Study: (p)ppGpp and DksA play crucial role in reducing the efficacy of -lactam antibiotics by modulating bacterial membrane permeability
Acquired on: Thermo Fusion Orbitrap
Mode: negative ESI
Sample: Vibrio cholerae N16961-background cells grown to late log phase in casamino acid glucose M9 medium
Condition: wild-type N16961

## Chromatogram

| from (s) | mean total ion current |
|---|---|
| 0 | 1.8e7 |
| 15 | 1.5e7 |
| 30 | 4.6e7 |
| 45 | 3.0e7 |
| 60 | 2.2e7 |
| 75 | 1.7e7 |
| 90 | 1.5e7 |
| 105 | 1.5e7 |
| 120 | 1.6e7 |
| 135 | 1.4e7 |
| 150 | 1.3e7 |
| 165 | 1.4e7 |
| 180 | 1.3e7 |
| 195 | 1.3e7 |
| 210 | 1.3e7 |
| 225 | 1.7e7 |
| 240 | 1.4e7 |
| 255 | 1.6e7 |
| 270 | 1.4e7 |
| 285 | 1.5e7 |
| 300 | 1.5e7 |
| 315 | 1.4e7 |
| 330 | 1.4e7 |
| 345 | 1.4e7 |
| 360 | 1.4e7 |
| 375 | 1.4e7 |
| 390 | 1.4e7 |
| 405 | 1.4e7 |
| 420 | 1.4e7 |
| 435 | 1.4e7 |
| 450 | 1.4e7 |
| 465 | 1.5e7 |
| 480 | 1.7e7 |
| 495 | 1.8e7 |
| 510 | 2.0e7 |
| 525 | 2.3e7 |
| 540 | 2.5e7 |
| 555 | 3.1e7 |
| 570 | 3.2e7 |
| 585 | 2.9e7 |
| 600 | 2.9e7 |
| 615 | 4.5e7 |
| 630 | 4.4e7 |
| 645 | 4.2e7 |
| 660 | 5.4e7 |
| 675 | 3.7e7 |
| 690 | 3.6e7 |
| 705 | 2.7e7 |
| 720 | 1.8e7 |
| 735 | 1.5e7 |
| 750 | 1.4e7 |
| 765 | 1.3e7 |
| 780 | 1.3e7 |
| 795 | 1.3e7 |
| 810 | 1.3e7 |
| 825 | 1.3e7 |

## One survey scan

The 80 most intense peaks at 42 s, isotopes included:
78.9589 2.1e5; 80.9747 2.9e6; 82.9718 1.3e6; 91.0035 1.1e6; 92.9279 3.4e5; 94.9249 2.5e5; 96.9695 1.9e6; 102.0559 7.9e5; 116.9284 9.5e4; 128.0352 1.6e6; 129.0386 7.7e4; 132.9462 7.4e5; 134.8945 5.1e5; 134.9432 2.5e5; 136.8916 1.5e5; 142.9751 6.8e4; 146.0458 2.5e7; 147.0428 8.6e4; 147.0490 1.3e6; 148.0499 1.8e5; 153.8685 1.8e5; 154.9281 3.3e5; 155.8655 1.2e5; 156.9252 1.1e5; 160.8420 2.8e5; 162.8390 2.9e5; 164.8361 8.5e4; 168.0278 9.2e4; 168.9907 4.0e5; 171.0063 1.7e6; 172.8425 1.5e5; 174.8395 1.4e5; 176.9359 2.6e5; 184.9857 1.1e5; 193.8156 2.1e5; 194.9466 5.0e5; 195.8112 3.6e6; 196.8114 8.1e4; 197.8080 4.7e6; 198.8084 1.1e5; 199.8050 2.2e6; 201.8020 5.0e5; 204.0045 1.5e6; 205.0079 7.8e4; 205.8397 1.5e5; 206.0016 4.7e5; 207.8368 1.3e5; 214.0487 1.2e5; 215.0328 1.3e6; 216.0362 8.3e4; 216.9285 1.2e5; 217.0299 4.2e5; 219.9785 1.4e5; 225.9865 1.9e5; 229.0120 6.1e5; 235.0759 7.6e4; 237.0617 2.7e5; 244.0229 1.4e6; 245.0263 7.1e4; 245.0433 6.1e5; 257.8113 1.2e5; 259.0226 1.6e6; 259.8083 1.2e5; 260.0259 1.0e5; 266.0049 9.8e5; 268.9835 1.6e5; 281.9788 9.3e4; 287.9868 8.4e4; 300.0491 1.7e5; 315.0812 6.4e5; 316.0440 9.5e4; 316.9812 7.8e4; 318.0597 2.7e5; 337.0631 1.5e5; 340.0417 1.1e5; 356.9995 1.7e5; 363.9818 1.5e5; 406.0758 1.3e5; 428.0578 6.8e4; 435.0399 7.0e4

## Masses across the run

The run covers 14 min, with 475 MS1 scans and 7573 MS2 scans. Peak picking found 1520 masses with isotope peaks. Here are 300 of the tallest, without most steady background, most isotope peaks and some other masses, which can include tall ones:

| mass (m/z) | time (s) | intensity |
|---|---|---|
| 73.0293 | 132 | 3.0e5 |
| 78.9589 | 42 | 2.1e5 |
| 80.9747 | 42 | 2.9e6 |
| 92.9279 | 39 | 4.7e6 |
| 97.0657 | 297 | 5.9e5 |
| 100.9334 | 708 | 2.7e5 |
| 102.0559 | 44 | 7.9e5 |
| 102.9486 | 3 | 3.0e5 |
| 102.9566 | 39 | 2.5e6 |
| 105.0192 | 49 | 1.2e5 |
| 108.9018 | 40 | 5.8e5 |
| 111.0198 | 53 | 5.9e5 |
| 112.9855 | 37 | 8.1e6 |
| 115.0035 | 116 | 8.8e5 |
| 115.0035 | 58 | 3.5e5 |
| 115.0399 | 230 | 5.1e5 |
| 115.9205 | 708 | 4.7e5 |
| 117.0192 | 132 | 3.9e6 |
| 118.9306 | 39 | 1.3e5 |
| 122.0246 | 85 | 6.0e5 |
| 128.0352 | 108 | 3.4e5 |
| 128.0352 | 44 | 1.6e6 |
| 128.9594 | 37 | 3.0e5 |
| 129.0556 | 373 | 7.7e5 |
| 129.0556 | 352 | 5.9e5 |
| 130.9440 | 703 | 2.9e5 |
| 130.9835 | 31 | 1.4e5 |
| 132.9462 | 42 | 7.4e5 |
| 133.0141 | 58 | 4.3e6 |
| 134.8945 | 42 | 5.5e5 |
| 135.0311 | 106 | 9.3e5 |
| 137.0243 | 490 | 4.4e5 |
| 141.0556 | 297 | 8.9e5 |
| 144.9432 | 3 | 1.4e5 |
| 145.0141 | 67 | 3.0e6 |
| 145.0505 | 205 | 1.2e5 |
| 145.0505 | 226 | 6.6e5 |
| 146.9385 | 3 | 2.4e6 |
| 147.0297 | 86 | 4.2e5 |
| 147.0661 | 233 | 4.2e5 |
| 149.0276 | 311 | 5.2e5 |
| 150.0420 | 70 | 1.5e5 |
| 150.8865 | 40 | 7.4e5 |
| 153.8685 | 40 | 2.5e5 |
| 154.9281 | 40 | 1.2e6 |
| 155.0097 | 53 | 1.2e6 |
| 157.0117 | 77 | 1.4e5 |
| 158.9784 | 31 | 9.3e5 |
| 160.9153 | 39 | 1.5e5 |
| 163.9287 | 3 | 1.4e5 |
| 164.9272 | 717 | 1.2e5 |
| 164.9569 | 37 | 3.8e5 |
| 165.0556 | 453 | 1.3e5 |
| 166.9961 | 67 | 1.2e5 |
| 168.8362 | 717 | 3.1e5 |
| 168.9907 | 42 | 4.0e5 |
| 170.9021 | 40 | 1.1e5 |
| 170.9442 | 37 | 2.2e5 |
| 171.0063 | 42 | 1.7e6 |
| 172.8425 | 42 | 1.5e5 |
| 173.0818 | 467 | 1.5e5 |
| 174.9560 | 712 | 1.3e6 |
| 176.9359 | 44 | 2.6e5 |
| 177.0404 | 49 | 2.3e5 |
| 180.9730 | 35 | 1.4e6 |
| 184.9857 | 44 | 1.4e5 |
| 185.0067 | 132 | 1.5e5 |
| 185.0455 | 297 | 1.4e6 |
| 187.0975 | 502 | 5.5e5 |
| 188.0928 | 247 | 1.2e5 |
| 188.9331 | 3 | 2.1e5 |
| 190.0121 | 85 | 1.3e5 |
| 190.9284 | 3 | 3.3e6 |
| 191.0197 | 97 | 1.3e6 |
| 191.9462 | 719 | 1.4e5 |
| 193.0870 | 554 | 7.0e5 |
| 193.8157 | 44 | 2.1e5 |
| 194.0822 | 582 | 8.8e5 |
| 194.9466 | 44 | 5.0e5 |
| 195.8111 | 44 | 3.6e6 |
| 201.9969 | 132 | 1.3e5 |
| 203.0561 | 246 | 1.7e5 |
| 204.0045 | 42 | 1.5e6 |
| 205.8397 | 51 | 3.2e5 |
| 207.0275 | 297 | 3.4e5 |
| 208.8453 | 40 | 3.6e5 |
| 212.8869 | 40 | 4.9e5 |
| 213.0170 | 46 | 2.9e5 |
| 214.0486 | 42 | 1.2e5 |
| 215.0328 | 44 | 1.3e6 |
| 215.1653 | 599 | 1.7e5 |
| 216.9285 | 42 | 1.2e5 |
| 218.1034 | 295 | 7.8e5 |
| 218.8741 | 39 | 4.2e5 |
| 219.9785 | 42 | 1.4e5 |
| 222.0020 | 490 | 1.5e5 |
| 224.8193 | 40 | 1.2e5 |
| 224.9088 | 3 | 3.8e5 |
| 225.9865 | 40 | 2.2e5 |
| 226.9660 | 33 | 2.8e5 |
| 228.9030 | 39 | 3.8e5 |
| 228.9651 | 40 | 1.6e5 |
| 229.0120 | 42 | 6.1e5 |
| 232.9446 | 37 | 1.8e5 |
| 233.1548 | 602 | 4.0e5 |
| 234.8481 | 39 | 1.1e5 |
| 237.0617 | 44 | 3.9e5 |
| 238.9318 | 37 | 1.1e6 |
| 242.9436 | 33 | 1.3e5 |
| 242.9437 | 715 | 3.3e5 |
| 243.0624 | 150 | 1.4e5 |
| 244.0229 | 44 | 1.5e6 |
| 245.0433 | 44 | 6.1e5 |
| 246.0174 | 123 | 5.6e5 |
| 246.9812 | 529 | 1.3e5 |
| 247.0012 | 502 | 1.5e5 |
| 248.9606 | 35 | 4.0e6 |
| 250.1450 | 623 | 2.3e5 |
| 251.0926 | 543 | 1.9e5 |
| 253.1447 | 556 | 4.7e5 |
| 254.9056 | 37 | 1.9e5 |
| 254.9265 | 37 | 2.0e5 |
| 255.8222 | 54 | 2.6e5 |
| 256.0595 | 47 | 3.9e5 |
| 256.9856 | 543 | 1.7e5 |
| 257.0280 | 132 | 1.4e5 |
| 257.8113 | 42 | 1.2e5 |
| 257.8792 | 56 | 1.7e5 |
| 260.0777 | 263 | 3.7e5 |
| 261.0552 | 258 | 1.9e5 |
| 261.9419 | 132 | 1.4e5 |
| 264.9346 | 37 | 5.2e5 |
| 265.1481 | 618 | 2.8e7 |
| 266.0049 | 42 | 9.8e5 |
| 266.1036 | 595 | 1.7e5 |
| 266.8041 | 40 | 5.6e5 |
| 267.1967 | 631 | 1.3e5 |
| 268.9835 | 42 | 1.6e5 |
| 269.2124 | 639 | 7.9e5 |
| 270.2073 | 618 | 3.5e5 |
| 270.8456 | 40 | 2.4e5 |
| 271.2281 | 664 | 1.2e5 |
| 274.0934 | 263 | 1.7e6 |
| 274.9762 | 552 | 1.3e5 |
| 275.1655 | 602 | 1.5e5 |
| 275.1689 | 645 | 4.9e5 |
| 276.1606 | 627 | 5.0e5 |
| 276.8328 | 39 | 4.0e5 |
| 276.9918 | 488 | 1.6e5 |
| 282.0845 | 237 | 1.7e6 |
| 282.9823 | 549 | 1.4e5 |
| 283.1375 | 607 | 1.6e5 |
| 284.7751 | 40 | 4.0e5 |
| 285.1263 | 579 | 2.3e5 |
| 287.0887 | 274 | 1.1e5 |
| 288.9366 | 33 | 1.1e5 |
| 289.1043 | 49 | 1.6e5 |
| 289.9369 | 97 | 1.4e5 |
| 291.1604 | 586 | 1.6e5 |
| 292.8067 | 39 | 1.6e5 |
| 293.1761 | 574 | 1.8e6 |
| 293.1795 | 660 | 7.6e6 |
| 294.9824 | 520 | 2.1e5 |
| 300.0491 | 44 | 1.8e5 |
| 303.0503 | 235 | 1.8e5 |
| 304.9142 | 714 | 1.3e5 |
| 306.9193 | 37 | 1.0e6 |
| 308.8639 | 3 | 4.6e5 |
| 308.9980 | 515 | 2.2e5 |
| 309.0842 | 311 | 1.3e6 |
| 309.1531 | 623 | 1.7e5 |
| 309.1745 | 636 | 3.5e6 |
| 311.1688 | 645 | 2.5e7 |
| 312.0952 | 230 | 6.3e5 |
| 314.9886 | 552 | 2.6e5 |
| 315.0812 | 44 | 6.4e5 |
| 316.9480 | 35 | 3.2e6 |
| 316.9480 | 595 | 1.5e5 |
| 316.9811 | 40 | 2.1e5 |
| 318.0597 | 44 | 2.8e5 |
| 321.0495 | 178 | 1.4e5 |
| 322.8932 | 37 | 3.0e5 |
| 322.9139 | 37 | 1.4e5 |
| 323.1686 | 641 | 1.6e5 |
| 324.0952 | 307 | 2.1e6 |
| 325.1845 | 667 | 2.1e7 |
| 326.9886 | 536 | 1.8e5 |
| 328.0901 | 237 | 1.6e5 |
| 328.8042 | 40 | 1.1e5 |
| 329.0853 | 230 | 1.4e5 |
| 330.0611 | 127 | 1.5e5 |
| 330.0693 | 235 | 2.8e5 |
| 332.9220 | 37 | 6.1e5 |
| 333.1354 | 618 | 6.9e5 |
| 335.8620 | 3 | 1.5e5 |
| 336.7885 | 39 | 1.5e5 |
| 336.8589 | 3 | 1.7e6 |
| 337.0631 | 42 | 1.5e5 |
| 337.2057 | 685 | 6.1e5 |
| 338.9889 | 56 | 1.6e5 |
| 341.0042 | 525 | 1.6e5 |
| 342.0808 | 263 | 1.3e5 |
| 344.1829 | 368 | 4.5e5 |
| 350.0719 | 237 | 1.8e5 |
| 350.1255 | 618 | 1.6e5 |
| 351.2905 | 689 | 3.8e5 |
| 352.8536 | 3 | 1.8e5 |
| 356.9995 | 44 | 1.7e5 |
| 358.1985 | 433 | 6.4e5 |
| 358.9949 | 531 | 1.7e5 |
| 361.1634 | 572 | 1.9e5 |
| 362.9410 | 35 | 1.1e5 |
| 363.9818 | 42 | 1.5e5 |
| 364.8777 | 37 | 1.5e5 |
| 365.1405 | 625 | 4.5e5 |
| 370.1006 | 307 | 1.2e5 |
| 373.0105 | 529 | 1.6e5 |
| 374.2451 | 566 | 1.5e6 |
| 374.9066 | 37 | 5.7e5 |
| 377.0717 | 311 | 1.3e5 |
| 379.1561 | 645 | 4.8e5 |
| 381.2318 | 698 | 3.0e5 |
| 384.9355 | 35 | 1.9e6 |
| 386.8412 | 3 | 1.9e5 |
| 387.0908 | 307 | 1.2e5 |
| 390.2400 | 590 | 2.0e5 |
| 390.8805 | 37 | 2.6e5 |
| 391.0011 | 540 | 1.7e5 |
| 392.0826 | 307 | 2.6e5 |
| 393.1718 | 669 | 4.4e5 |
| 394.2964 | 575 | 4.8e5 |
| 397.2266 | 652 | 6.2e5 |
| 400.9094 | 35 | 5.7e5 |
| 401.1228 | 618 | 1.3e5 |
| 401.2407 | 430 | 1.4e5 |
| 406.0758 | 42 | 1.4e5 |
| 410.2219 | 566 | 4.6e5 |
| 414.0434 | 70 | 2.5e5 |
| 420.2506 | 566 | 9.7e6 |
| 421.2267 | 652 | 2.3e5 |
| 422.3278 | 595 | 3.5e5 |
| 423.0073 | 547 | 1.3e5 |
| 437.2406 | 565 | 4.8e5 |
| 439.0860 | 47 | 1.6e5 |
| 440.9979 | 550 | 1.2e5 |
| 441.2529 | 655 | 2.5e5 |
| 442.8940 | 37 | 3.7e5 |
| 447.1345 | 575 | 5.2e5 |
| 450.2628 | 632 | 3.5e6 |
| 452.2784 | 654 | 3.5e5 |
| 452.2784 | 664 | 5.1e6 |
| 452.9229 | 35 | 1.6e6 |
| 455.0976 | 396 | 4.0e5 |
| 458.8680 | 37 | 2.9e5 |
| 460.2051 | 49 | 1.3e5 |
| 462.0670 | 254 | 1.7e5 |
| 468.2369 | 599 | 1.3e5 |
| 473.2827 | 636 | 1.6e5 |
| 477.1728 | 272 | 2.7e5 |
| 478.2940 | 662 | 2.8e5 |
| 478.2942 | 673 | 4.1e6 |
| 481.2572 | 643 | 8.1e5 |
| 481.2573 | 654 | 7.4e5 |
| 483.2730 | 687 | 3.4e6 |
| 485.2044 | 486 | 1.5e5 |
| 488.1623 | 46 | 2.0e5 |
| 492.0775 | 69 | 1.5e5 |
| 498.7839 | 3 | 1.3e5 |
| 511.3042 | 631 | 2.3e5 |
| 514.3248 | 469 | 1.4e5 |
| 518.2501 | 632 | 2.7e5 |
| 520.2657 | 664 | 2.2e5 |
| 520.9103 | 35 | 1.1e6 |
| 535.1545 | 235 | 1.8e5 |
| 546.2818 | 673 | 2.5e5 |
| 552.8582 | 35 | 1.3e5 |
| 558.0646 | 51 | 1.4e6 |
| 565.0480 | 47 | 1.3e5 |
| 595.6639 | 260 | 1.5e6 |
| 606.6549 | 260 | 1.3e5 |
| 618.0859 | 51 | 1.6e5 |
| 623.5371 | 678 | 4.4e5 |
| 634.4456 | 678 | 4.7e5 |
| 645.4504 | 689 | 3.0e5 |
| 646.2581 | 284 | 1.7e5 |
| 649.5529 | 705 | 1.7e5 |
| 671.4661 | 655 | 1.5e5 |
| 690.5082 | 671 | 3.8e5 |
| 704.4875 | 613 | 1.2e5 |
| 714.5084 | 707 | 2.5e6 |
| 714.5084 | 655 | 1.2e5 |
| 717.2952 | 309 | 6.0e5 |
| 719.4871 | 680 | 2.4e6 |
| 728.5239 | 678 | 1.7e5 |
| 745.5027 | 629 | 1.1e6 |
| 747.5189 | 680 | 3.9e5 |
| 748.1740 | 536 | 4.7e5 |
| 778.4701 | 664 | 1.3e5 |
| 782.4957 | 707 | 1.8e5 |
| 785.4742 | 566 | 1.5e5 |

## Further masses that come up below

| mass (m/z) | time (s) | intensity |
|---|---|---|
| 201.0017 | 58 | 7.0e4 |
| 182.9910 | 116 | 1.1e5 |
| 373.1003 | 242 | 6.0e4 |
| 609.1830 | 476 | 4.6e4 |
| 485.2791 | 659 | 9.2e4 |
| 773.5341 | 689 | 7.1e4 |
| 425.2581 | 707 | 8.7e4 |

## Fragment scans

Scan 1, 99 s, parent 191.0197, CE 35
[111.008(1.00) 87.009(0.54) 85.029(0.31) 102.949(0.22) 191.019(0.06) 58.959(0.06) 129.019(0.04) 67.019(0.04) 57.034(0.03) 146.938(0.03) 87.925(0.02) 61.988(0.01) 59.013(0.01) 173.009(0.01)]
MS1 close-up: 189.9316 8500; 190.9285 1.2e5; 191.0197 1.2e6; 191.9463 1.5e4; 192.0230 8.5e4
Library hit: Citric acid; C6H8O7; [M-H]-; C(=O)(O)CC(O)(CC(=O)O)C(=O)O.
Fragment ions:
  57.034 C3H5O-
  85.029 C4H5O2-
  87.009 C3H3O3-
  111.008 C5H3O3- (loss of CH4O4)
  129.019 C5H5O4- (loss of CH2O3)
  173.009 C6H5O6- (loss of H2O)
  191.019 C6H7O7- precursor

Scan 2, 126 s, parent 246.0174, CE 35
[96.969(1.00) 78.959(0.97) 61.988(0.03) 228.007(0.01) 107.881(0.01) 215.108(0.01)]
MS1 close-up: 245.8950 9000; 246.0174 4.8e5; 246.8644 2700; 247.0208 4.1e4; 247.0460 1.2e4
Likely Pyridoxal 5'-phosphate, Cc1ncc(COP(=O)(O)O)c(C=O)c1O (C8H10NO6P, [M-H]-). Confidence 0.78.
Fragment ions:
  78.959 O3P- metaphosphate
  96.969 H2O4P- dihydrogen phosphate
Candidates for C8H10NO6P [M-H]-, with the chance of each:
  0.78 Pyridoxal 5'-phosphate, Cc1ncc(COP(=O)(O)O)c(C=O)c1O
  0.07 2-(4-nitrophenyl)ethyl dihydrogen phosphate, O=[N+]([O-])c1ccc(CCOP(=O)(O)O)cc1
  0.15 something else

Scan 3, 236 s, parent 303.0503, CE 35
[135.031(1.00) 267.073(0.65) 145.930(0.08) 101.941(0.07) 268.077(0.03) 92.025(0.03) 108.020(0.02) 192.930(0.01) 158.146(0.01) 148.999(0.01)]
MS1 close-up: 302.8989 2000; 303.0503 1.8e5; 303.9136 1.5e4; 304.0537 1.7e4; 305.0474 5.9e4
Likely Inosine, O=c1nc[nH]c2c1ncn2C1OC(CO)C(O)C1O (C10H12N4O5, [M+Cl]-). Confidence 0.78.
Fragment ions:
  135.031 C5H3N4O- (piece *n1cnc2c(=O)nc[nH]c21)
  267.073 C10H11N4O5- (loss of HCl)
Candidates for C10H12N4O5 [M+Cl]-, with the chance of each:
  0.78 Inosine, O=c1nc[nH]c2c1ncn2C1OC(CO)C(O)C1O
  0.22 something else

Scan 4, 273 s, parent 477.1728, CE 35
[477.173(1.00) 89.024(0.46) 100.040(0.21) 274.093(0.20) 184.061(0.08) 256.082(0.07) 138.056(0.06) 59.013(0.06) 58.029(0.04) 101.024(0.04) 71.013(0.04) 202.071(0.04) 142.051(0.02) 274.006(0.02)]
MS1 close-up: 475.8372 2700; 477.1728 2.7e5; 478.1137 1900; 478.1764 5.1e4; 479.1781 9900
[M-H]- of C19H30N2O12; best candidate, uncertain: (NAG)(anNAM)-None, CC(=O)NC1C(OC2C3COC(O3)C(NC(C)=O)C2OC(C)C(=O)O)OC(CO)C(O)C1O. Confidence 0.65.
Fragment ions:
  58.029 C2H4NO-
  59.013 C2H3O2-
  71.013 C3H3O2-
  89.024 C3H5O3-
  100.040 C4H6NO2-
  101.024 C4H5O3-
  138.056 C7H8NO2-
  142.051 C6H8NO3-
  184.061 C8H10NO4-
  202.071 C8H12NO5-
  256.082 C11H14NO6-
  274.093 C11H16NO7-
  477.173 C19H29N2O12- precursor
Candidates for C19H30N2O12 [M-H]-, with the chance of each:
  0.65 (NAG)(anNAM)-None, CC(=O)NC1C(OC2C3COC(O3)C(NC(C)=O)C2OC(C)C(=O)O)OC(CO)C(O)C1O
  0.35 something else

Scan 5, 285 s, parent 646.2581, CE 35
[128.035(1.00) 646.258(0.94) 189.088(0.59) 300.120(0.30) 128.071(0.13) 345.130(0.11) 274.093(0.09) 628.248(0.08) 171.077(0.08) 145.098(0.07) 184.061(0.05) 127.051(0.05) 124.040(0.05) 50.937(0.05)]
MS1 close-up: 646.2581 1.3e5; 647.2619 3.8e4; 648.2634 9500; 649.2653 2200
Tentatively CC(=O)NC1C2OCC(O2)C(O)C1OC(C)C(=O)NC(C)C(=O)NC(CCC(=O)NC(CCCC(N)C(=O)O)C(=O)O)C(=O)O or a related isomer (C26H41N5O14, [M-H]-). Confidence 0.54.
Fragment ions:
  124.040 C6H6NO2-
  127.051 C5H7N2O2-
  128.035 C5H6NO3-
  128.071 C6H10NO2-
  145.098 C6H13N2O2-
  171.077 C7H11N2O3-
  184.061 C8H10NO4-
  189.088 C7H13N2O4-
  274.093 C11H16NO7-
  300.120 C12H18N3O6-
  345.130 C14H21N2O8-
  628.248 C26H38N5O13- (loss of H2O)
  646.258 C26H40N5O14- precursor

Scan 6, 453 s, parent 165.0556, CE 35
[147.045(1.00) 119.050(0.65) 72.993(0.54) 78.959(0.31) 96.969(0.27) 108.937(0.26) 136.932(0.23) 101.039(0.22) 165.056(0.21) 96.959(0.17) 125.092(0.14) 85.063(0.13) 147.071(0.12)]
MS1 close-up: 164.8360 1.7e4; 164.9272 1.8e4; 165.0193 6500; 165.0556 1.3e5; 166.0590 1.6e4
3-phenyllactic acid, C9H10O3, [M-H]-, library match (level 2). SMILES O=C(O)C(O)Cc1ccccc1.
Fragment ions:
  72.993 C2HO3- (loss of C7H8)
  101.039 C8H5- (loss of CH2O2 + H2O)
  119.050 C8H7O- (loss of CH2O2)
  147.045 C9H7O2- (loss of H2O)
  165.056 C9H9O3- precursor

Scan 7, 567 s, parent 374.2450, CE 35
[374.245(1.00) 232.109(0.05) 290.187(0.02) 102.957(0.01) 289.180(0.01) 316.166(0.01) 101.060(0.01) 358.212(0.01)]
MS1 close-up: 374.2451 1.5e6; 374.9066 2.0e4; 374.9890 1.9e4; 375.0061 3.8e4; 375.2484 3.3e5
[M-H]- of C21H33N3O3; best candidate, uncertain: CC(C)(C)C(=O)Nc1cc(NC(=O)C(C)(C)C)cc(NC(=O)C(C)(C)C)c1. Confidence 0.65.
Fragment ions:
  101.060 C5H9O2-
  232.109 C12H14N3O2-
  289.180 C18H25O3- (loss of C3H7N3)
  290.187 C16H24N3O2- (loss of C5H8O)
  316.166 C17H22N3O3- (loss of C4H10)
  374.245 C21H32N3O3- precursor
Candidates for C21H33N3O3 [M-H]-, with the chance of each:
  0.65 CC(C)(C)C(=O)Nc1cc(NC(=O)C(C)(C)C)cc(NC(=O)C(C)(C)C)c1
  0.03 CC(C)(C)C(=O)Nc1ccc(NC(=O)C(C)(C)C)c(NC(=O)C(C)(C)C)c1
  0.32 something else

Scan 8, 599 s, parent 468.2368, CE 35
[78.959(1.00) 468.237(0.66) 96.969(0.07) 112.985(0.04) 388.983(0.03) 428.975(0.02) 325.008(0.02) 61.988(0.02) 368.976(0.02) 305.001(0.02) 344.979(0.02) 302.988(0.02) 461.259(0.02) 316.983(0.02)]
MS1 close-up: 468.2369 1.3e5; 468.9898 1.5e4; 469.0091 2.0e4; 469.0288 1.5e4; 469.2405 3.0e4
Likely the lipid LPE 14:1 (C19H38NO7P, [M+HCOO]-). This ion alone may not settle the call. Confidence 0.74.
Fragment ions:
  78.959 O3P-
  96.969 H2O4P-
  468.237 C20H39NO9P- precursor

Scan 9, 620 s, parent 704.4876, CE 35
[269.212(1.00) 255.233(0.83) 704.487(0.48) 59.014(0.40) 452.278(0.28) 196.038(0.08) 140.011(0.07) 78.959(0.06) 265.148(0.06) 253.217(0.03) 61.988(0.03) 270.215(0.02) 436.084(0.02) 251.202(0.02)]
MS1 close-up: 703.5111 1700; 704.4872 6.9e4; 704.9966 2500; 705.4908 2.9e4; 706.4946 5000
A weak lead: PE 32:1;O, C37H72NO9P, [M-H]-. Confidence 0.62.
Fragment ions:
  59.014 C2H3O2-
  78.959 O3P-
  140.011 C2H7NO4P-
  196.038 C5H11NO5P-
  255.233 C16H31O2-
  269.212 C16H29O3-
  452.278 C21H43NO7P-
  704.487 C37H71NO9P- precursor

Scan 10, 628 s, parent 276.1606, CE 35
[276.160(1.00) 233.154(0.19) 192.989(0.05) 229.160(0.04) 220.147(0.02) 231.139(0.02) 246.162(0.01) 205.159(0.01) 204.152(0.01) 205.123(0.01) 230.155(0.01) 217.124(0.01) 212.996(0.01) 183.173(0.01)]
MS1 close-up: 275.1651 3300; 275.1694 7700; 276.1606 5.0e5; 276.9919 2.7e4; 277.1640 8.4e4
Likely 2,6-ditert-butyl-4-[(E)-2-nitroethenyl]phenol, CC(C)(C)c1cc(C=C[N+](=O)[O-])cc(C(C)(C)C)c1O (C16H23NO3, [M-H]-). Confidence 0.73.
Fragment ions:
  205.159 C14H21O- (piece *c1cc(C(C)(C)C)c(O)c(C(C)(C)C)c1)
  220.147 C14H20O2-•
  231.139 C15H19O2- (loss of CH3NO)
  233.154 C15H21O2- (loss of HNCO)
  276.160 C16H22NO3- precursor
Candidates for C16H23NO3 [M-H]-, with the chance of each:
  0.73 2,6-ditert-butyl-4-[(E)-2-nitroethenyl]phenol, CC(C)(C)c1cc(C=C[N+](=O)[O-])cc(C(C)(C)C)c1O
  0.27 something else

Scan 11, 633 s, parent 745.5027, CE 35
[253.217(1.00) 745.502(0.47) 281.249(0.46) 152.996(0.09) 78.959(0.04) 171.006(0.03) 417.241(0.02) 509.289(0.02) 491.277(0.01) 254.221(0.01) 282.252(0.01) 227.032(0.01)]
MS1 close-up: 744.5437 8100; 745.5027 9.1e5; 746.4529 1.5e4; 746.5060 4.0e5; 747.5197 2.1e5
The fragments point to phosphatidylglycerol (or its isomer BMP): PG 16:1_18:1, C40H75O10P, [M-H]-.
Fragment ions:
  152.996 C3H6O5P-
  253.217 C16H29O2-
  281.249 C18H33O2-
  745.502 C40H74O10P- precursor

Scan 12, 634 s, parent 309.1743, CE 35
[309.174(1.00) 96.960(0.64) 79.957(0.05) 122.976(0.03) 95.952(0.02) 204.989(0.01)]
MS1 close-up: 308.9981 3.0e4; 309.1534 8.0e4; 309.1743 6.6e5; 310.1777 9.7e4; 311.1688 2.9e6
Likely C12-ae1s (tentative), CCCCCCCCCCCCOCCOS(=O)(=O)O or a close isomer (C14H30O5S, [M-H]-). Confidence 0.81.
Fragment ions:
  96.960 HO4S-
  122.976 C2H3O4S-
  309.174 C14H29O5S- precursor

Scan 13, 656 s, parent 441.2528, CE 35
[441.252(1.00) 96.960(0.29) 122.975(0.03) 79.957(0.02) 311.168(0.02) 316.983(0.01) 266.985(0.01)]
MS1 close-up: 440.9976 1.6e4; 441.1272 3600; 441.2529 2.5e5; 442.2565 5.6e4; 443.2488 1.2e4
Tentatively CCCCCCCCCCCCOCCOCCOCCOCCOS(=O)(=O)O or a related isomer (C20H42O8S, [M-H]-). Confidence 0.58.
Fragment ions:
  96.960 HO4S-
  122.975 C2H3O4S-
  311.168 C17H27O3S-
  441.252 C20H41O8S- precursor

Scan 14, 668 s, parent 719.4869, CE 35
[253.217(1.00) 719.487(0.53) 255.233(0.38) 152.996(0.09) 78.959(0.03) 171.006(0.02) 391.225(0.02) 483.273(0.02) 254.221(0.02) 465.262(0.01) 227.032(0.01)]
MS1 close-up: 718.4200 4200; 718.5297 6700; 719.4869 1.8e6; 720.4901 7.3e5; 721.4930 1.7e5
PG 16:0_16:1, C38H73O10P, [M-H]-; phosphatidylglycerol (or its isomer BMP) by its class-specific fragments.
Fragment ions:
  152.996 C3H6O5P-
  253.217 C16H29O2-
  255.233 C16H31O2-
  719.487 C38H72O10P- precursor

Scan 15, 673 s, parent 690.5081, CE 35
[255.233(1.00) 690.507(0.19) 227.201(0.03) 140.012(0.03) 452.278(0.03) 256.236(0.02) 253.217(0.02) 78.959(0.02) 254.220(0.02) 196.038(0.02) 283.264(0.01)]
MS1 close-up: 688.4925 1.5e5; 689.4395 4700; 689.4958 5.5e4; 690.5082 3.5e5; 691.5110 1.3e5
The fragments point to phosphatidylethanolamine: PE 16:0_16:0, C37H74NO8P, [M-H]-.
Fragment ions:
  255.233 C16H31O2-
  690.507 C37H73NO8P- precursor

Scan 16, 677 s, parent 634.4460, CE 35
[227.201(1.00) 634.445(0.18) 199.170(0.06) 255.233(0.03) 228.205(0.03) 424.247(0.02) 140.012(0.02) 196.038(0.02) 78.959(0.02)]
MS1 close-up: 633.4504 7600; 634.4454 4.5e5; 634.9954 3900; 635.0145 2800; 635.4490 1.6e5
The fragments point to phosphatidylethanolamine: PE 14:0_14:0, C33H66NO8P, [M-H]-.
Fragment ions:
  199.170 C12H23O2-
  227.201 C14H27O2-
  634.445 C33H65NO8P- precursor

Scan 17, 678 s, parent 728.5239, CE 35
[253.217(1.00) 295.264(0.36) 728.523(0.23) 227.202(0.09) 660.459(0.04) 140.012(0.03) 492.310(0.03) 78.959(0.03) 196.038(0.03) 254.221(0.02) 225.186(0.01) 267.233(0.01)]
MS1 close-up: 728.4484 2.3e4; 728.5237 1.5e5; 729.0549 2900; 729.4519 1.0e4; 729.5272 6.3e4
PE 16:1_19:1, C40H76NO8P, [M-H]-; phosphatidylethanolamine by its class-specific fragments.
Fragment ions:
  227.202 C14H27O2-
  253.217 C16H29O2-
  295.264 C19H35O2-
  660.459 C35H67NO8P- (loss of C5H8)
  728.523 C40H75NO8P- precursor

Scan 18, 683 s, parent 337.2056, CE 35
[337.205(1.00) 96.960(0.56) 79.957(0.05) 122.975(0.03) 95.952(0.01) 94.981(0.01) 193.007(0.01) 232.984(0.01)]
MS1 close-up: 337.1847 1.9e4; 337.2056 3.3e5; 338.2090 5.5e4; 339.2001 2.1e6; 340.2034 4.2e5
Likely 2-tetradecoxyethyl hydrogen sulfate, CCCCCCCCCCCCCCOCCOS(=O)(=O)O or a close isomer (C16H34O5S, [M-H]-). Confidence 0.79.
Fragment ions:
  96.960 HO4S-
  122.975 C2H3O4S-
  337.205 C16H33O5S- precursor

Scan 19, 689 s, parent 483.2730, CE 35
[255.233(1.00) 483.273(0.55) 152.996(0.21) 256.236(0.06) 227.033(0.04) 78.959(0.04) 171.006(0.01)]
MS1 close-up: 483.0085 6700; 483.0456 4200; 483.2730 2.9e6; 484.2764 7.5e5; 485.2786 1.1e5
Level 3: LPG 16:0 | C22H45O9P | [M-H]-.
Fragment ions:
  152.996 C3H6O5P-
  255.233 C16H31O2-
  483.273 C22H44O9P- precursor

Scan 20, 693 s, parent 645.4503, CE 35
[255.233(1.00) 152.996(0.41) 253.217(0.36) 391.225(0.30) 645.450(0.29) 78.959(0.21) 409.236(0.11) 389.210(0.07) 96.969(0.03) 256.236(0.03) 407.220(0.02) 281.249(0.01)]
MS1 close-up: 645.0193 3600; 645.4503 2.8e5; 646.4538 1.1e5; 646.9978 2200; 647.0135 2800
Level 3: PA 16:0_16:1 | C35H67O8P | [M-H]-.
Fragment ions:
  78.959 O3P-
  152.996 C3H6O5P-
  253.217 C16H29O2-
  255.233 C16H31O2-
  389.210 C19H34O6P-
  391.225 C19H36O6P-
  409.236 C19H38O7P-
  645.450 C35H66O8P- precursor

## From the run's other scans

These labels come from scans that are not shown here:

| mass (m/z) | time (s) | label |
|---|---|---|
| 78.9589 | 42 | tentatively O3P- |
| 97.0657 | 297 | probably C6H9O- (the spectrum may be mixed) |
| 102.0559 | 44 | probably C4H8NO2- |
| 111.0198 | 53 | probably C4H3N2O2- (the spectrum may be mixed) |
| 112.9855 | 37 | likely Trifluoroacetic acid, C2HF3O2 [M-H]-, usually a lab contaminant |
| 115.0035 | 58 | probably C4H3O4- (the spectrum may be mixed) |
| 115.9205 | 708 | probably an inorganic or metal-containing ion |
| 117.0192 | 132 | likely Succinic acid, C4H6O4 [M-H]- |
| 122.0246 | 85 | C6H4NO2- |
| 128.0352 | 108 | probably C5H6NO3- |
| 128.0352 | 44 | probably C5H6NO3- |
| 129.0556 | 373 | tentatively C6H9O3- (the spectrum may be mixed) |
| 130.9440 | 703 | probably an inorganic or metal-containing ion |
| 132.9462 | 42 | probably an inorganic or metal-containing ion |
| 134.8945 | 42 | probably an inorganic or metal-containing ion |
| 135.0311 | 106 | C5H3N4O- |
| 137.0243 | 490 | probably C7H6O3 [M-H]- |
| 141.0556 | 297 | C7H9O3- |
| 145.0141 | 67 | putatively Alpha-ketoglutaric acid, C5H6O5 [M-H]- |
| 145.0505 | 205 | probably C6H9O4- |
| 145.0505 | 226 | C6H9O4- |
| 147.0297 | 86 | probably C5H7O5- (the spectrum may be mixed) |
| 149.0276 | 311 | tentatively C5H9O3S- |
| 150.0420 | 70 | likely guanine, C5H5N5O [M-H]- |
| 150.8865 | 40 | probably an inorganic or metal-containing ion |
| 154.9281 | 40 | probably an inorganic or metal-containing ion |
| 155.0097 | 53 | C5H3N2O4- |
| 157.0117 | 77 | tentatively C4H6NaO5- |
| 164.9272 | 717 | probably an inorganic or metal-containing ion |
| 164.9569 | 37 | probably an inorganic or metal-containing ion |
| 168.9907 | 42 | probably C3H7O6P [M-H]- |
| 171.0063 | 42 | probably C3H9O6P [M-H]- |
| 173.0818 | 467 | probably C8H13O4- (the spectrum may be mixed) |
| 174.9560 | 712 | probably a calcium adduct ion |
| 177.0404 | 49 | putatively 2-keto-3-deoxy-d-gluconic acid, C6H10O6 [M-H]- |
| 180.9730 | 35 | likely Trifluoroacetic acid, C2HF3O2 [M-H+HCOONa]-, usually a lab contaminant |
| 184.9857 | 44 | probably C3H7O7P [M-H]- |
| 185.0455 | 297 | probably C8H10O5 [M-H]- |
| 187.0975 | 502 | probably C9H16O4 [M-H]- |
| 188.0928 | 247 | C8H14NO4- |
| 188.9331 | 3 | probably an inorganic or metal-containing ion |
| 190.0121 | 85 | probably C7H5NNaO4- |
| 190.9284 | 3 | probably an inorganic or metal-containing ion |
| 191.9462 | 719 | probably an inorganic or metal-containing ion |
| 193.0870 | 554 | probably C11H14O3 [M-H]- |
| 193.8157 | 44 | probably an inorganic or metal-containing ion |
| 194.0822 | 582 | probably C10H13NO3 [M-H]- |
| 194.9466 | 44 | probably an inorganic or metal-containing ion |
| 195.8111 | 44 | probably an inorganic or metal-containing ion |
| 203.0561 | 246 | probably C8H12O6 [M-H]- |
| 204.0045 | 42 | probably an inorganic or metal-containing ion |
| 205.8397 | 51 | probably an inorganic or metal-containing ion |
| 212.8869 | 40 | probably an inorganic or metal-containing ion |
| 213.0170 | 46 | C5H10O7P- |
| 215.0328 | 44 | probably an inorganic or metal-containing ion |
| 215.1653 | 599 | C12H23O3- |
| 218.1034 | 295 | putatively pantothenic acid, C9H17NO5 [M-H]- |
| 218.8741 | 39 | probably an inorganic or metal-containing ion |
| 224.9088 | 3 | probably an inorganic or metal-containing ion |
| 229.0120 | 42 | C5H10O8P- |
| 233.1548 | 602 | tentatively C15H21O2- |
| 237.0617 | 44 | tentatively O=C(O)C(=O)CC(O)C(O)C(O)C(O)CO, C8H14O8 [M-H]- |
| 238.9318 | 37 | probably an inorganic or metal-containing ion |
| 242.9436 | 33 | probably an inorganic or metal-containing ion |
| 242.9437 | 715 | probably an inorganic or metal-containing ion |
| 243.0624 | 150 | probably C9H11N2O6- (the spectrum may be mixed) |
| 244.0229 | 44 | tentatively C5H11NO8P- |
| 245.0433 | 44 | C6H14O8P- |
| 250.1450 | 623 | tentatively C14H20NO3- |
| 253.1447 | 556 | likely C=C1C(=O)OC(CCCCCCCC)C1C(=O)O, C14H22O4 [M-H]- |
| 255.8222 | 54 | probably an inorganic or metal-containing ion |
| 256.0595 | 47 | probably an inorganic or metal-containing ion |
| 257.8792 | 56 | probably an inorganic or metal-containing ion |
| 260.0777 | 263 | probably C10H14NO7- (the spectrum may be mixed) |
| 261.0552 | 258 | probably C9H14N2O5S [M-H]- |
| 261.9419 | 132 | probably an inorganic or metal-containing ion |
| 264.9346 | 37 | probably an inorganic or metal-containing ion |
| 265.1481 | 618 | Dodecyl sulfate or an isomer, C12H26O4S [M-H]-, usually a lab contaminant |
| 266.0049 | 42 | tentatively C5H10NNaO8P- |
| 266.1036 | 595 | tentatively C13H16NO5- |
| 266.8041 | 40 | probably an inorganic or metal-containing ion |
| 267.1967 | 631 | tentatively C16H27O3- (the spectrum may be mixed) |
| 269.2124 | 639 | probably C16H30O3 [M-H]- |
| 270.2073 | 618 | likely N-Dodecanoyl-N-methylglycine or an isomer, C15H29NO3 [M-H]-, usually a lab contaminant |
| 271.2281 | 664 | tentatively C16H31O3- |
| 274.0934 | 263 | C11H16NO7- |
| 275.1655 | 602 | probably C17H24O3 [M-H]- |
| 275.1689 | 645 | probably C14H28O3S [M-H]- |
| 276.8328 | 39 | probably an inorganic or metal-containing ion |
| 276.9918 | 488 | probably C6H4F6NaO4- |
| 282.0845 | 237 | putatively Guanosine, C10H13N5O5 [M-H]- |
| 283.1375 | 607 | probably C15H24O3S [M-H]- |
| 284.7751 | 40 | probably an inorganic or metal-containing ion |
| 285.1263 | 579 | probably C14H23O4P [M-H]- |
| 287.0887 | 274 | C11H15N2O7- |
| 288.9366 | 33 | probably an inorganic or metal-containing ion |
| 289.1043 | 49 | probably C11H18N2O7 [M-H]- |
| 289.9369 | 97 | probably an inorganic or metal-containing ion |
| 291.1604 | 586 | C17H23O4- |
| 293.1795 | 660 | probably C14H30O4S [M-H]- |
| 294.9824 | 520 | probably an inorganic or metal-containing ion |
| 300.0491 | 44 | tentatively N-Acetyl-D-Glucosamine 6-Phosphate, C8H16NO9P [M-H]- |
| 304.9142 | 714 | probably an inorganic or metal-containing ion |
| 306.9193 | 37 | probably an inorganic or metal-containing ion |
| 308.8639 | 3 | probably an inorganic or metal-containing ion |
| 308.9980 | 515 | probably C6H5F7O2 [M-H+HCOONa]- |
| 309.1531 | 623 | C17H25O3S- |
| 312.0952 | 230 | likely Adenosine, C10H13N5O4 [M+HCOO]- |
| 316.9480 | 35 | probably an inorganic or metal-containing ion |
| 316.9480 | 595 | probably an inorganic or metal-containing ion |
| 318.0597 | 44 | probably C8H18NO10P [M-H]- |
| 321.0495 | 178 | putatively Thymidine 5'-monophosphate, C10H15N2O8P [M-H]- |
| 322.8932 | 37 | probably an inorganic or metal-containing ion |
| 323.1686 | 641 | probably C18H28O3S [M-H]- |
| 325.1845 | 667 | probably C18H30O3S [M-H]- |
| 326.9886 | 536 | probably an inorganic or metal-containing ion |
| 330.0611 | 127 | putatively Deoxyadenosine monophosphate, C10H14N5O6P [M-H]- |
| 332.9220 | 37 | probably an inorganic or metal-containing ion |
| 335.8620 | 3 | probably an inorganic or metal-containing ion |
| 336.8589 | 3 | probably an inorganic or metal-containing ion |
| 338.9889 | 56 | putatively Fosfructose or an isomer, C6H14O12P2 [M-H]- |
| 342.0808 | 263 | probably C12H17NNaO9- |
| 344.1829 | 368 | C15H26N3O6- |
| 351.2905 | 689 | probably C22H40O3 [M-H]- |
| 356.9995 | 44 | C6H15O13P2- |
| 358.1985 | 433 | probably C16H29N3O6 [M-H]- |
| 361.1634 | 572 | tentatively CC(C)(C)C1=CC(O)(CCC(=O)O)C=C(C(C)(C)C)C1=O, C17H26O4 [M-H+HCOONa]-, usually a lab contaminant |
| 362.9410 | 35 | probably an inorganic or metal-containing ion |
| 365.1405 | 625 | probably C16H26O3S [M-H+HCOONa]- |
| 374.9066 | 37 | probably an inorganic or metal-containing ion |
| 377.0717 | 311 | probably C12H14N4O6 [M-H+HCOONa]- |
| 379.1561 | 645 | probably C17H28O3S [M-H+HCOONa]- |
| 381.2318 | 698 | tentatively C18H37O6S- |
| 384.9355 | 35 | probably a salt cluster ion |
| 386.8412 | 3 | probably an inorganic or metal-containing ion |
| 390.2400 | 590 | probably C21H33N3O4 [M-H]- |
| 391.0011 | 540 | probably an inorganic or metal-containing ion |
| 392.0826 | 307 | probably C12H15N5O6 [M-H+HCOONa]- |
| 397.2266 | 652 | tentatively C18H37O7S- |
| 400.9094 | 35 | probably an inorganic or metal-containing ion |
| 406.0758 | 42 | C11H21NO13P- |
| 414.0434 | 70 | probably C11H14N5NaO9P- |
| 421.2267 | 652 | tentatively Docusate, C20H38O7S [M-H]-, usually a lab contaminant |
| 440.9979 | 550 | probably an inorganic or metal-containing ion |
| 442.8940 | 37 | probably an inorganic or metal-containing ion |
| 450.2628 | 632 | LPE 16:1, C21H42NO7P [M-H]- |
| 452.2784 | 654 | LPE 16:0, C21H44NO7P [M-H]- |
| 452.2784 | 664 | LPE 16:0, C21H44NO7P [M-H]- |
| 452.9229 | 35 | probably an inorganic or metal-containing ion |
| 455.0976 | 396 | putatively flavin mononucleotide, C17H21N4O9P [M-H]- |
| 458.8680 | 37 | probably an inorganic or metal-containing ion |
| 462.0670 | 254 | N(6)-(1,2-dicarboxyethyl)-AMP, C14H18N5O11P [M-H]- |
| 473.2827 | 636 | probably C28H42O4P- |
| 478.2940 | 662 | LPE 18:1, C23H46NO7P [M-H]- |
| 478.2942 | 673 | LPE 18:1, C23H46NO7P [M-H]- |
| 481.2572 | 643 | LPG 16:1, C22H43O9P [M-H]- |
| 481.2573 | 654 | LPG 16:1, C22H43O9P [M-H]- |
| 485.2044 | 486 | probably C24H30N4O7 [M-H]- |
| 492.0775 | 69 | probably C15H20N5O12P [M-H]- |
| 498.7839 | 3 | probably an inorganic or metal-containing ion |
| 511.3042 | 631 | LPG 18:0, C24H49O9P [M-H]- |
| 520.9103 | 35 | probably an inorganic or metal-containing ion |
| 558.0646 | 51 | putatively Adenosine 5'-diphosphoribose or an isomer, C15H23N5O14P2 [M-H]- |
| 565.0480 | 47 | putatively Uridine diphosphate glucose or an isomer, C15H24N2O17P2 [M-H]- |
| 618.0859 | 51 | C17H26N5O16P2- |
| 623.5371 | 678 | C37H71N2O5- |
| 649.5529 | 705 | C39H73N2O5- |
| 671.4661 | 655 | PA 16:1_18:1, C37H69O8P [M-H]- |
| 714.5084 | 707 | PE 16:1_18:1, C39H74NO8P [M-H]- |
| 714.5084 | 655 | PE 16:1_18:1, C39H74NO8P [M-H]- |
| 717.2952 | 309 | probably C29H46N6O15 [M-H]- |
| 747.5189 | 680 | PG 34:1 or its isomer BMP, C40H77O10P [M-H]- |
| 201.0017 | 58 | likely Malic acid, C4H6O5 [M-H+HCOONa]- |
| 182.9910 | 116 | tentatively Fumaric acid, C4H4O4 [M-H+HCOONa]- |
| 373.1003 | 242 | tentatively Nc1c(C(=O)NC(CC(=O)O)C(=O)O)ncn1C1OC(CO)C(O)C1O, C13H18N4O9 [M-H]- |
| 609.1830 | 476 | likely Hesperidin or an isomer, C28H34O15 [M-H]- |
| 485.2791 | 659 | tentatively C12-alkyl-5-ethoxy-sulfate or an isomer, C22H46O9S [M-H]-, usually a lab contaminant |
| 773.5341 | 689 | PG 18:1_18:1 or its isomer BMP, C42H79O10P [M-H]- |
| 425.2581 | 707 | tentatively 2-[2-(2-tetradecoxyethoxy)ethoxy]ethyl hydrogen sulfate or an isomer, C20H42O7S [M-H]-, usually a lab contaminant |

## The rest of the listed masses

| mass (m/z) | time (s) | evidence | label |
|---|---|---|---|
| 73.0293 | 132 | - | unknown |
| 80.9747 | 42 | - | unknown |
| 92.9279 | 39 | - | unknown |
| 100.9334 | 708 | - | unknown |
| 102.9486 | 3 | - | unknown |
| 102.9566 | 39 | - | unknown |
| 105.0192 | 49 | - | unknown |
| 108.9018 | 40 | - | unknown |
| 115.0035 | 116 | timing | probably [M-H]- of the molecule that gives 182.9910 (tentatively Fumaric acid) |
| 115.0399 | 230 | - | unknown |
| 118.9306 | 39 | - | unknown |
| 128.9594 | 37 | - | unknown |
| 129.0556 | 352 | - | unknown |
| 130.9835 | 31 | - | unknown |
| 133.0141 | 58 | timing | probably [M-H]- of the molecule that gives 201.0017 (likely Malic acid) |
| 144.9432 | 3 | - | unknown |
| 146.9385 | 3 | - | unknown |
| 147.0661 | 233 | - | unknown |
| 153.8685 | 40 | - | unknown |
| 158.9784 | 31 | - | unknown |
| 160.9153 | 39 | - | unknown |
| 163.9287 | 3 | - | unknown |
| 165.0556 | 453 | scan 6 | putatively 3-phenyllactic acid, C9H10O3 [M-H]- |
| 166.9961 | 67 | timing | probably [M+Na-2H]- of the molecule that gives 145.0141 (putatively Alpha-ketoglutaric acid) |
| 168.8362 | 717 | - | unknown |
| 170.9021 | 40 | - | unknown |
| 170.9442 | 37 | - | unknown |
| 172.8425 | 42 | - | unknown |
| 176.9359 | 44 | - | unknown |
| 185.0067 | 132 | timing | probably [M-H+HCOONa]- of the molecule that gives 117.0192 (likely Succinic acid) |
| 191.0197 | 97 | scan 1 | putatively Citric acid, C6H8O7 [M-H]- |
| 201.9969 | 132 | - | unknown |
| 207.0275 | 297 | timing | probably [M+Na-2H]- of the molecule that gives 185.0455 (C8H10O5) |
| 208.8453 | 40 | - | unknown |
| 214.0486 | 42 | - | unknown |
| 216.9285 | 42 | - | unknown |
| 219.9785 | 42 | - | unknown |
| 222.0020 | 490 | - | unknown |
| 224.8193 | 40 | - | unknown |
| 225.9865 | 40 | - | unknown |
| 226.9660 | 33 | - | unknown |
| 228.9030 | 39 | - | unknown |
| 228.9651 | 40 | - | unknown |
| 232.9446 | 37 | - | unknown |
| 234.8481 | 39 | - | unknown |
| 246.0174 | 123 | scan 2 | likely Pyridoxal 5'-phosphate, C8H10NO6P [M-H]- |
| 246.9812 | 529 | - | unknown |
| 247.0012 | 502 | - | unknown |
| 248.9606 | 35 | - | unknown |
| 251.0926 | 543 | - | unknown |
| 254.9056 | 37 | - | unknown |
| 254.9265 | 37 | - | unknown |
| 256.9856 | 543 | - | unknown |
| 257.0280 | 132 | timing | probably [2M+Na-2H]- of the molecule that gives 117.0192 (likely Succinic acid) |
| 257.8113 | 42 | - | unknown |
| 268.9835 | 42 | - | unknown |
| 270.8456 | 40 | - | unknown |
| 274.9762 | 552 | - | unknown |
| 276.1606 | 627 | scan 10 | likely 2,6-ditert-butyl-4-[(E)-2-nitroethenyl]phenol, C16H23NO3 [M-H]-, usually a lab contaminant |
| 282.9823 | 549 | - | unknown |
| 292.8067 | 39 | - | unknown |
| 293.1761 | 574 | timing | probably [M-H]- of the molecule that gives 361.1634 (tentatively CC(C)(C)C1=CC(O)(CCC(=O)O)C=C(C(C)(C)C)C1=O), usually a lab contaminant |
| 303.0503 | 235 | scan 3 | likely Inosine, C10H12N4O5 [M+Cl]- |
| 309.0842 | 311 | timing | probably [M-H]- of the molecule that gives 377.0717 (C12H14N4O6) |
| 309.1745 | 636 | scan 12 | likely C12-ae1s (tentative) or an isomer, C14H30O5S [M-H]-, usually a lab contaminant |
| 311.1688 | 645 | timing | probably [M-H]- of the molecule that gives 379.1561 (C17H28O3S) |
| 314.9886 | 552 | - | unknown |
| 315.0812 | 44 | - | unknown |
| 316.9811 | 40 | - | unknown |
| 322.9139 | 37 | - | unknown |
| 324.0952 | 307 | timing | probably [M-H]- of the molecule that gives 392.0826 (C12H15N5O6) |
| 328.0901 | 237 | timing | probably [M+HCOO]- of the molecule that gives 282.0845 (putatively Guanosine) |
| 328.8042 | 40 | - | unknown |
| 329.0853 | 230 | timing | probably [M+NO3]- of the molecule that gives 312.0952 (likely Adenosine) |
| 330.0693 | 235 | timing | probably [M+NO3]- of the molecule that gives 303.0503 (likely Inosine) |
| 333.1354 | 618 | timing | probably [M-H+HCOONa]- of the molecule that gives 265.1481 (Dodecyl sulfate or an isomer), usually a lab contaminant |
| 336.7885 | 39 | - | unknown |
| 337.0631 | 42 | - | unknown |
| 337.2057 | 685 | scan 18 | likely 2-tetradecoxyethyl hydrogen sulfate or an isomer, C16H34O5S [M-H]-, usually a lab contaminant |
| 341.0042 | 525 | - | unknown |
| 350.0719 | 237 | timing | probably [M-H+HCOONa]- of the molecule that gives 282.0845 (putatively Guanosine) |
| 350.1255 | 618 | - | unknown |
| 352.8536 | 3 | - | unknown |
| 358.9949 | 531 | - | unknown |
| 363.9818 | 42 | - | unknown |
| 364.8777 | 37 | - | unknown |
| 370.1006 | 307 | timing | probably [M+HCOO]- of the molecule that gives 392.0826 (C12H15N5O6) |
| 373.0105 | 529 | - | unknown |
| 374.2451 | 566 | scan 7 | tentatively CC(C)(C)C(=O)Nc1cc(NC(=O)C(C)(C)C)cc(NC(=O)C(C)(C)C)c1, C21H33N3O3 [M-H]-, usually a lab contaminant |
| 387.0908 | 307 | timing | probably [M+NO3]- of the molecule that gives 392.0826 (C12H15N5O6) |
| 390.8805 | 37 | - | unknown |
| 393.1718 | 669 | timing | probably [M-H+HCOONa]- of the molecule that gives 325.1845 (C18H30O3S) |
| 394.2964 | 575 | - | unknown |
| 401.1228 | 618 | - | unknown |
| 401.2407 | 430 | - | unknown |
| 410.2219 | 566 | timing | probably [M+Cl]- of the molecule that gives 374.2451 (C21H33N3O3), usually a lab contaminant |
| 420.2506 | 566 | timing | probably [M+HCOO]- of the molecule that gives 374.2451 (C21H33N3O3), usually a lab contaminant |
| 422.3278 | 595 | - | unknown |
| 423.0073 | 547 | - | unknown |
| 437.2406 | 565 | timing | probably [M+NO3]- of the molecule that gives 374.2451 (C21H33N3O3), usually a lab contaminant |
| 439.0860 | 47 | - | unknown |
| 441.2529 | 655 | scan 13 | tentatively CCCCCCCCCCCCOCCOCCOCCOCCOS(=O)(=O)O or an isomer, C20H42O8S [M-H]-, usually a lab contaminant |
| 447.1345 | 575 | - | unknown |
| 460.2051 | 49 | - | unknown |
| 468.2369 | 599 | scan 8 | likely LPE 14:1, C19H38NO7P [M+HCOO]- |
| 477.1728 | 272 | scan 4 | tentatively (NAG)(anNAM)-None, C19H30N2O12 [M-H]- |
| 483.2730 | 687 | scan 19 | LPG 16:0, C22H45O9P [M-H]- |
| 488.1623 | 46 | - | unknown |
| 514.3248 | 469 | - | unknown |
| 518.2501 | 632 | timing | probably [M-H+HCOONa]- of the molecule that gives 450.2628 (LPE 16:1) |
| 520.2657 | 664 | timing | probably [M-H+HCOONa]- of the molecule that gives 452.2784 (LPE 16:0) |
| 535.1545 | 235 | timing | probably [2M-H]- of the molecule that gives 303.0503 (likely Inosine) |
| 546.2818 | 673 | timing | probably [M-H+HCOONa]- of the molecule that gives 478.2942 (LPE 18:1) |
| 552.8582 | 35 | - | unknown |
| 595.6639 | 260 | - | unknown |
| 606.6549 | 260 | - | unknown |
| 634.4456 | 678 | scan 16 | PE 14:0_14:0, C33H66NO8P [M-H]- |
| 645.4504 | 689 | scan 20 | PA 16:0_16:1, C35H67O8P [M-H]- |
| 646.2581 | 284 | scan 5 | tentatively CC(=O)NC1C2OCC(O2)C(O)C1OC(C)C(=O)NC(C)C(=O)NC(CCC(=O)NC(CCCC(N)C(=O)O)C(=O)O)C(=O)O or an isomer, C26H41N5O14 [M-H]- |
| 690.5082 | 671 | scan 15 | PE 16:0_16:0, C37H74NO8P [M-H]- |
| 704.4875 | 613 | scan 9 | tentatively PE 32:1;O, C37H72NO9P [M-H]- |
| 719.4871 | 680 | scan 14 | PG 16:0_16:1 or its isomer BMP, C38H73O10P [M-H]- |
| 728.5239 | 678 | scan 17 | PE 16:1_19:1, C40H76NO8P [M-H]- |
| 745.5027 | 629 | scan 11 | PG 16:1_18:1 or its isomer BMP, C40H75O10P [M-H]- |
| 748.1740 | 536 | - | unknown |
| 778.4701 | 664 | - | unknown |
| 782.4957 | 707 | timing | probably [M-H+HCOONa]- of the molecule that gives 714.5084 (PE 16:1_18:1) |
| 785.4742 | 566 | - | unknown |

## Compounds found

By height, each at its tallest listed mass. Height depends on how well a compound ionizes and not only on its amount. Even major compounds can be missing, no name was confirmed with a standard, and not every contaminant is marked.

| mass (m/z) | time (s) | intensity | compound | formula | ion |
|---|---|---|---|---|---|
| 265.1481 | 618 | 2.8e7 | Dodecyl sulfate or an isomer, usually a lab contaminant | C12H26O4S | [M-H]- |
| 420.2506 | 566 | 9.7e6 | tentatively CC(C)(C)C(=O)Nc1cc(NC(=O)C(C)(C)C)cc(NC(=O)C(C)(C)C)c1, usually a lab contaminant | C21H33N3O3 | probably [M+HCOO]- |
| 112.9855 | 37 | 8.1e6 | likely Trifluoroacetic acid, usually a lab contaminant | C2HF3O2 | [M-H]- |
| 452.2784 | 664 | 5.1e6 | LPE 16:0 | C21H44NO7P | [M-H]- |
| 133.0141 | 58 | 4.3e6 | likely Malic acid | C4H6O5 | probably [M-H]- |
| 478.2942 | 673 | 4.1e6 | LPE 18:1 | C23H46NO7P | [M-H]- |
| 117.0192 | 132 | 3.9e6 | likely Succinic acid | C4H6O4 | [M-H]- |
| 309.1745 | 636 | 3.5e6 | likely C12-ae1s (tentative) or an isomer, usually a lab contaminant | C14H30O5S | [M-H]- |
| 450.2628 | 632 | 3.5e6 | LPE 16:1 | C21H42NO7P | [M-H]- |
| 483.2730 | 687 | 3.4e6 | LPG 16:0 | C22H45O9P | [M-H]- |
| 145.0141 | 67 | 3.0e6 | putatively Alpha-ketoglutaric acid | C5H6O5 | [M-H]- |
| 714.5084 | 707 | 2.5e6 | PE 16:1_18:1 | C39H74NO8P | [M-H]- |
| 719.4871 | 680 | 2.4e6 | PG 16:0_16:1 or its isomer BMP | C38H73O10P | [M-H]- |
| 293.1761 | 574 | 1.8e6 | tentatively CC(C)(C)C1=CC(O)(CCC(=O)O)C=C(C(C)(C)C)C1=O, usually a lab contaminant | C17H26O4 | probably [M-H]- |
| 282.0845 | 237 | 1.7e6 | putatively Guanosine | C10H13N5O5 | [M-H]- |
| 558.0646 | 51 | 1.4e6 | putatively Adenosine 5'-diphosphoribose or an isomer | C15H23N5O14P2 | [M-H]- |
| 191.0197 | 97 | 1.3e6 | putatively Citric acid | C6H8O7 | [M-H]- |
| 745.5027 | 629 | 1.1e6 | PG 16:1_18:1 or its isomer BMP | C40H75O10P | [M-H]- |
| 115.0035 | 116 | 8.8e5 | tentatively Fumaric acid | C4H4O4 | probably [M-H]- |
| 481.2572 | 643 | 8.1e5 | LPG 16:1 | C22H43O9P | [M-H]- |
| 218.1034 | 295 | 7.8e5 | putatively pantothenic acid | C9H17NO5 | [M-H]- |
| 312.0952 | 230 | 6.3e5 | likely Adenosine | C10H13N5O4 | [M+HCOO]- |
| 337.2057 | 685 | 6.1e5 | likely 2-tetradecoxyethyl hydrogen sulfate or an isomer, usually a lab contaminant | C16H34O5S | [M-H]- |
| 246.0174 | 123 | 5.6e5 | likely Pyridoxal 5'-phosphate | C8H10NO6P | [M-H]- |
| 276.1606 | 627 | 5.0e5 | likely 2,6-ditert-butyl-4-[(E)-2-nitroethenyl]phenol, usually a lab contaminant | C16H23NO3 | [M-H]- |
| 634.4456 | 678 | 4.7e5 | PE 14:0_14:0 | C33H66NO8P | [M-H]- |
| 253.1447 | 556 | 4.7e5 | likely C=C1C(=O)OC(CCCCCCCC)C1C(=O)O | C14H22O4 | [M-H]- |
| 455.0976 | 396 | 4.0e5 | putatively flavin mononucleotide | C17H21N4O9P | [M-H]- |
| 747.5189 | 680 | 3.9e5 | PG 34:1 or its isomer BMP | C40H77O10P | [M-H]- |
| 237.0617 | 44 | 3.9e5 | tentatively O=C(O)C(=O)CC(O)C(O)C(O)C(O)CO | C8H14O8 | [M-H]- |
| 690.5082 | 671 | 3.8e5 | PE 16:0_16:0 | C37H74NO8P | [M-H]- |
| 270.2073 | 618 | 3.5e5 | likely N-Dodecanoyl-N-methylglycine or an isomer, usually a lab contaminant | C15H29NO3 | [M-H]- |
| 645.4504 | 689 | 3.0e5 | PA 16:0_16:1 | C35H67O8P | [M-H]- |
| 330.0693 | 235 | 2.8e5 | likely Inosine | C10H12N4O5 | probably [M+NO3]- |
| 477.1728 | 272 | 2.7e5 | tentatively (NAG)(anNAM)-None | C19H30N2O12 | [M-H]- |
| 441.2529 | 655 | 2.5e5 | tentatively CCCCCCCCCCCCOCCOCCOCCOCCOS(=O)(=O)O or an isomer, usually a lab contaminant | C20H42O8S | [M-H]- |
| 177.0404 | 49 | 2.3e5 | putatively 2-keto-3-deoxy-d-gluconic acid | C6H10O6 | [M-H]- |
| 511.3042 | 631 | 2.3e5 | LPG 18:0 | C24H49O9P | [M-H]- |
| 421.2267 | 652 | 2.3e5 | tentatively Docusate, usually a lab contaminant | C20H38O7S | [M-H]- |
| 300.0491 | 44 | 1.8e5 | tentatively N-Acetyl-D-Glucosamine 6-Phosphate | C8H16NO9P | [M-H]- |
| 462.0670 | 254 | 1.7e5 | N(6)-(1,2-dicarboxyethyl)-AMP | C14H18N5O11P | [M-H]- |
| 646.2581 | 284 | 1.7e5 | tentatively CC(=O)NC1C2OCC(O2)C(O)C1OC(C)C(=O)NC(C)C(=O)NC(CCC(=O)NC(CCCC(N)C(=O)O)C(=O)O)C(=O)O or an isomer | C26H41N5O14 | [M-H]- |
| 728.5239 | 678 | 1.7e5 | PE 16:1_19:1 | C40H76NO8P | [M-H]- |
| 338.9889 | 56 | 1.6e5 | putatively Fosfructose or an isomer | C6H14O12P2 | [M-H]- |
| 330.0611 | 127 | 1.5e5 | putatively Deoxyadenosine monophosphate | C10H14N5O6P | [M-H]- |
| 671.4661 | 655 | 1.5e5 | PA 16:1_18:1 | C37H69O8P | [M-H]- |
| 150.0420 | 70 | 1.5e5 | likely guanine | C5H5N5O | [M-H]- |
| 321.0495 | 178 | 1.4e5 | putatively Thymidine 5'-monophosphate | C10H15N2O8P | [M-H]- |
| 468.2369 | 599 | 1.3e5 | likely LPE 14:1 | C19H38NO7P | [M+HCOO]- |
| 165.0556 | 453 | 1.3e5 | putatively 3-phenyllactic acid | C9H10O3 | [M-H]- |
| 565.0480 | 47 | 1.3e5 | putatively Uridine diphosphate glucose or an isomer | C15H24N2O17P2 | [M-H]- |
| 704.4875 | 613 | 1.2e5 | tentatively PE 32:1;O | C37H72NO9P | [M-H]- |
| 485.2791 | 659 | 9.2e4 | tentatively C12-alkyl-5-ethoxy-sulfate or an isomer, usually a lab contaminant | C22H46O9S | [M-H]- |
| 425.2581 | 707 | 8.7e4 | tentatively 2-[2-(2-tetradecoxyethoxy)ethoxy]ethyl hydrogen sulfate or an isomer, usually a lab contaminant | C20H42O7S | [M-H]- |
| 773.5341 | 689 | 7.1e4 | PG 18:1_18:1 or its isomer BMP | C42H79O10P | [M-H]- |
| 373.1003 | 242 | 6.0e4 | tentatively Nc1c(C(=O)NC(CC(=O)O)C(=O)O)ncn1C1OC(CO)C(O)C1O | C13H18N4O9 | [M-H]- |
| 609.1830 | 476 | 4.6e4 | likely Hesperidin or an isomer | C28H34O15 | [M-H]- |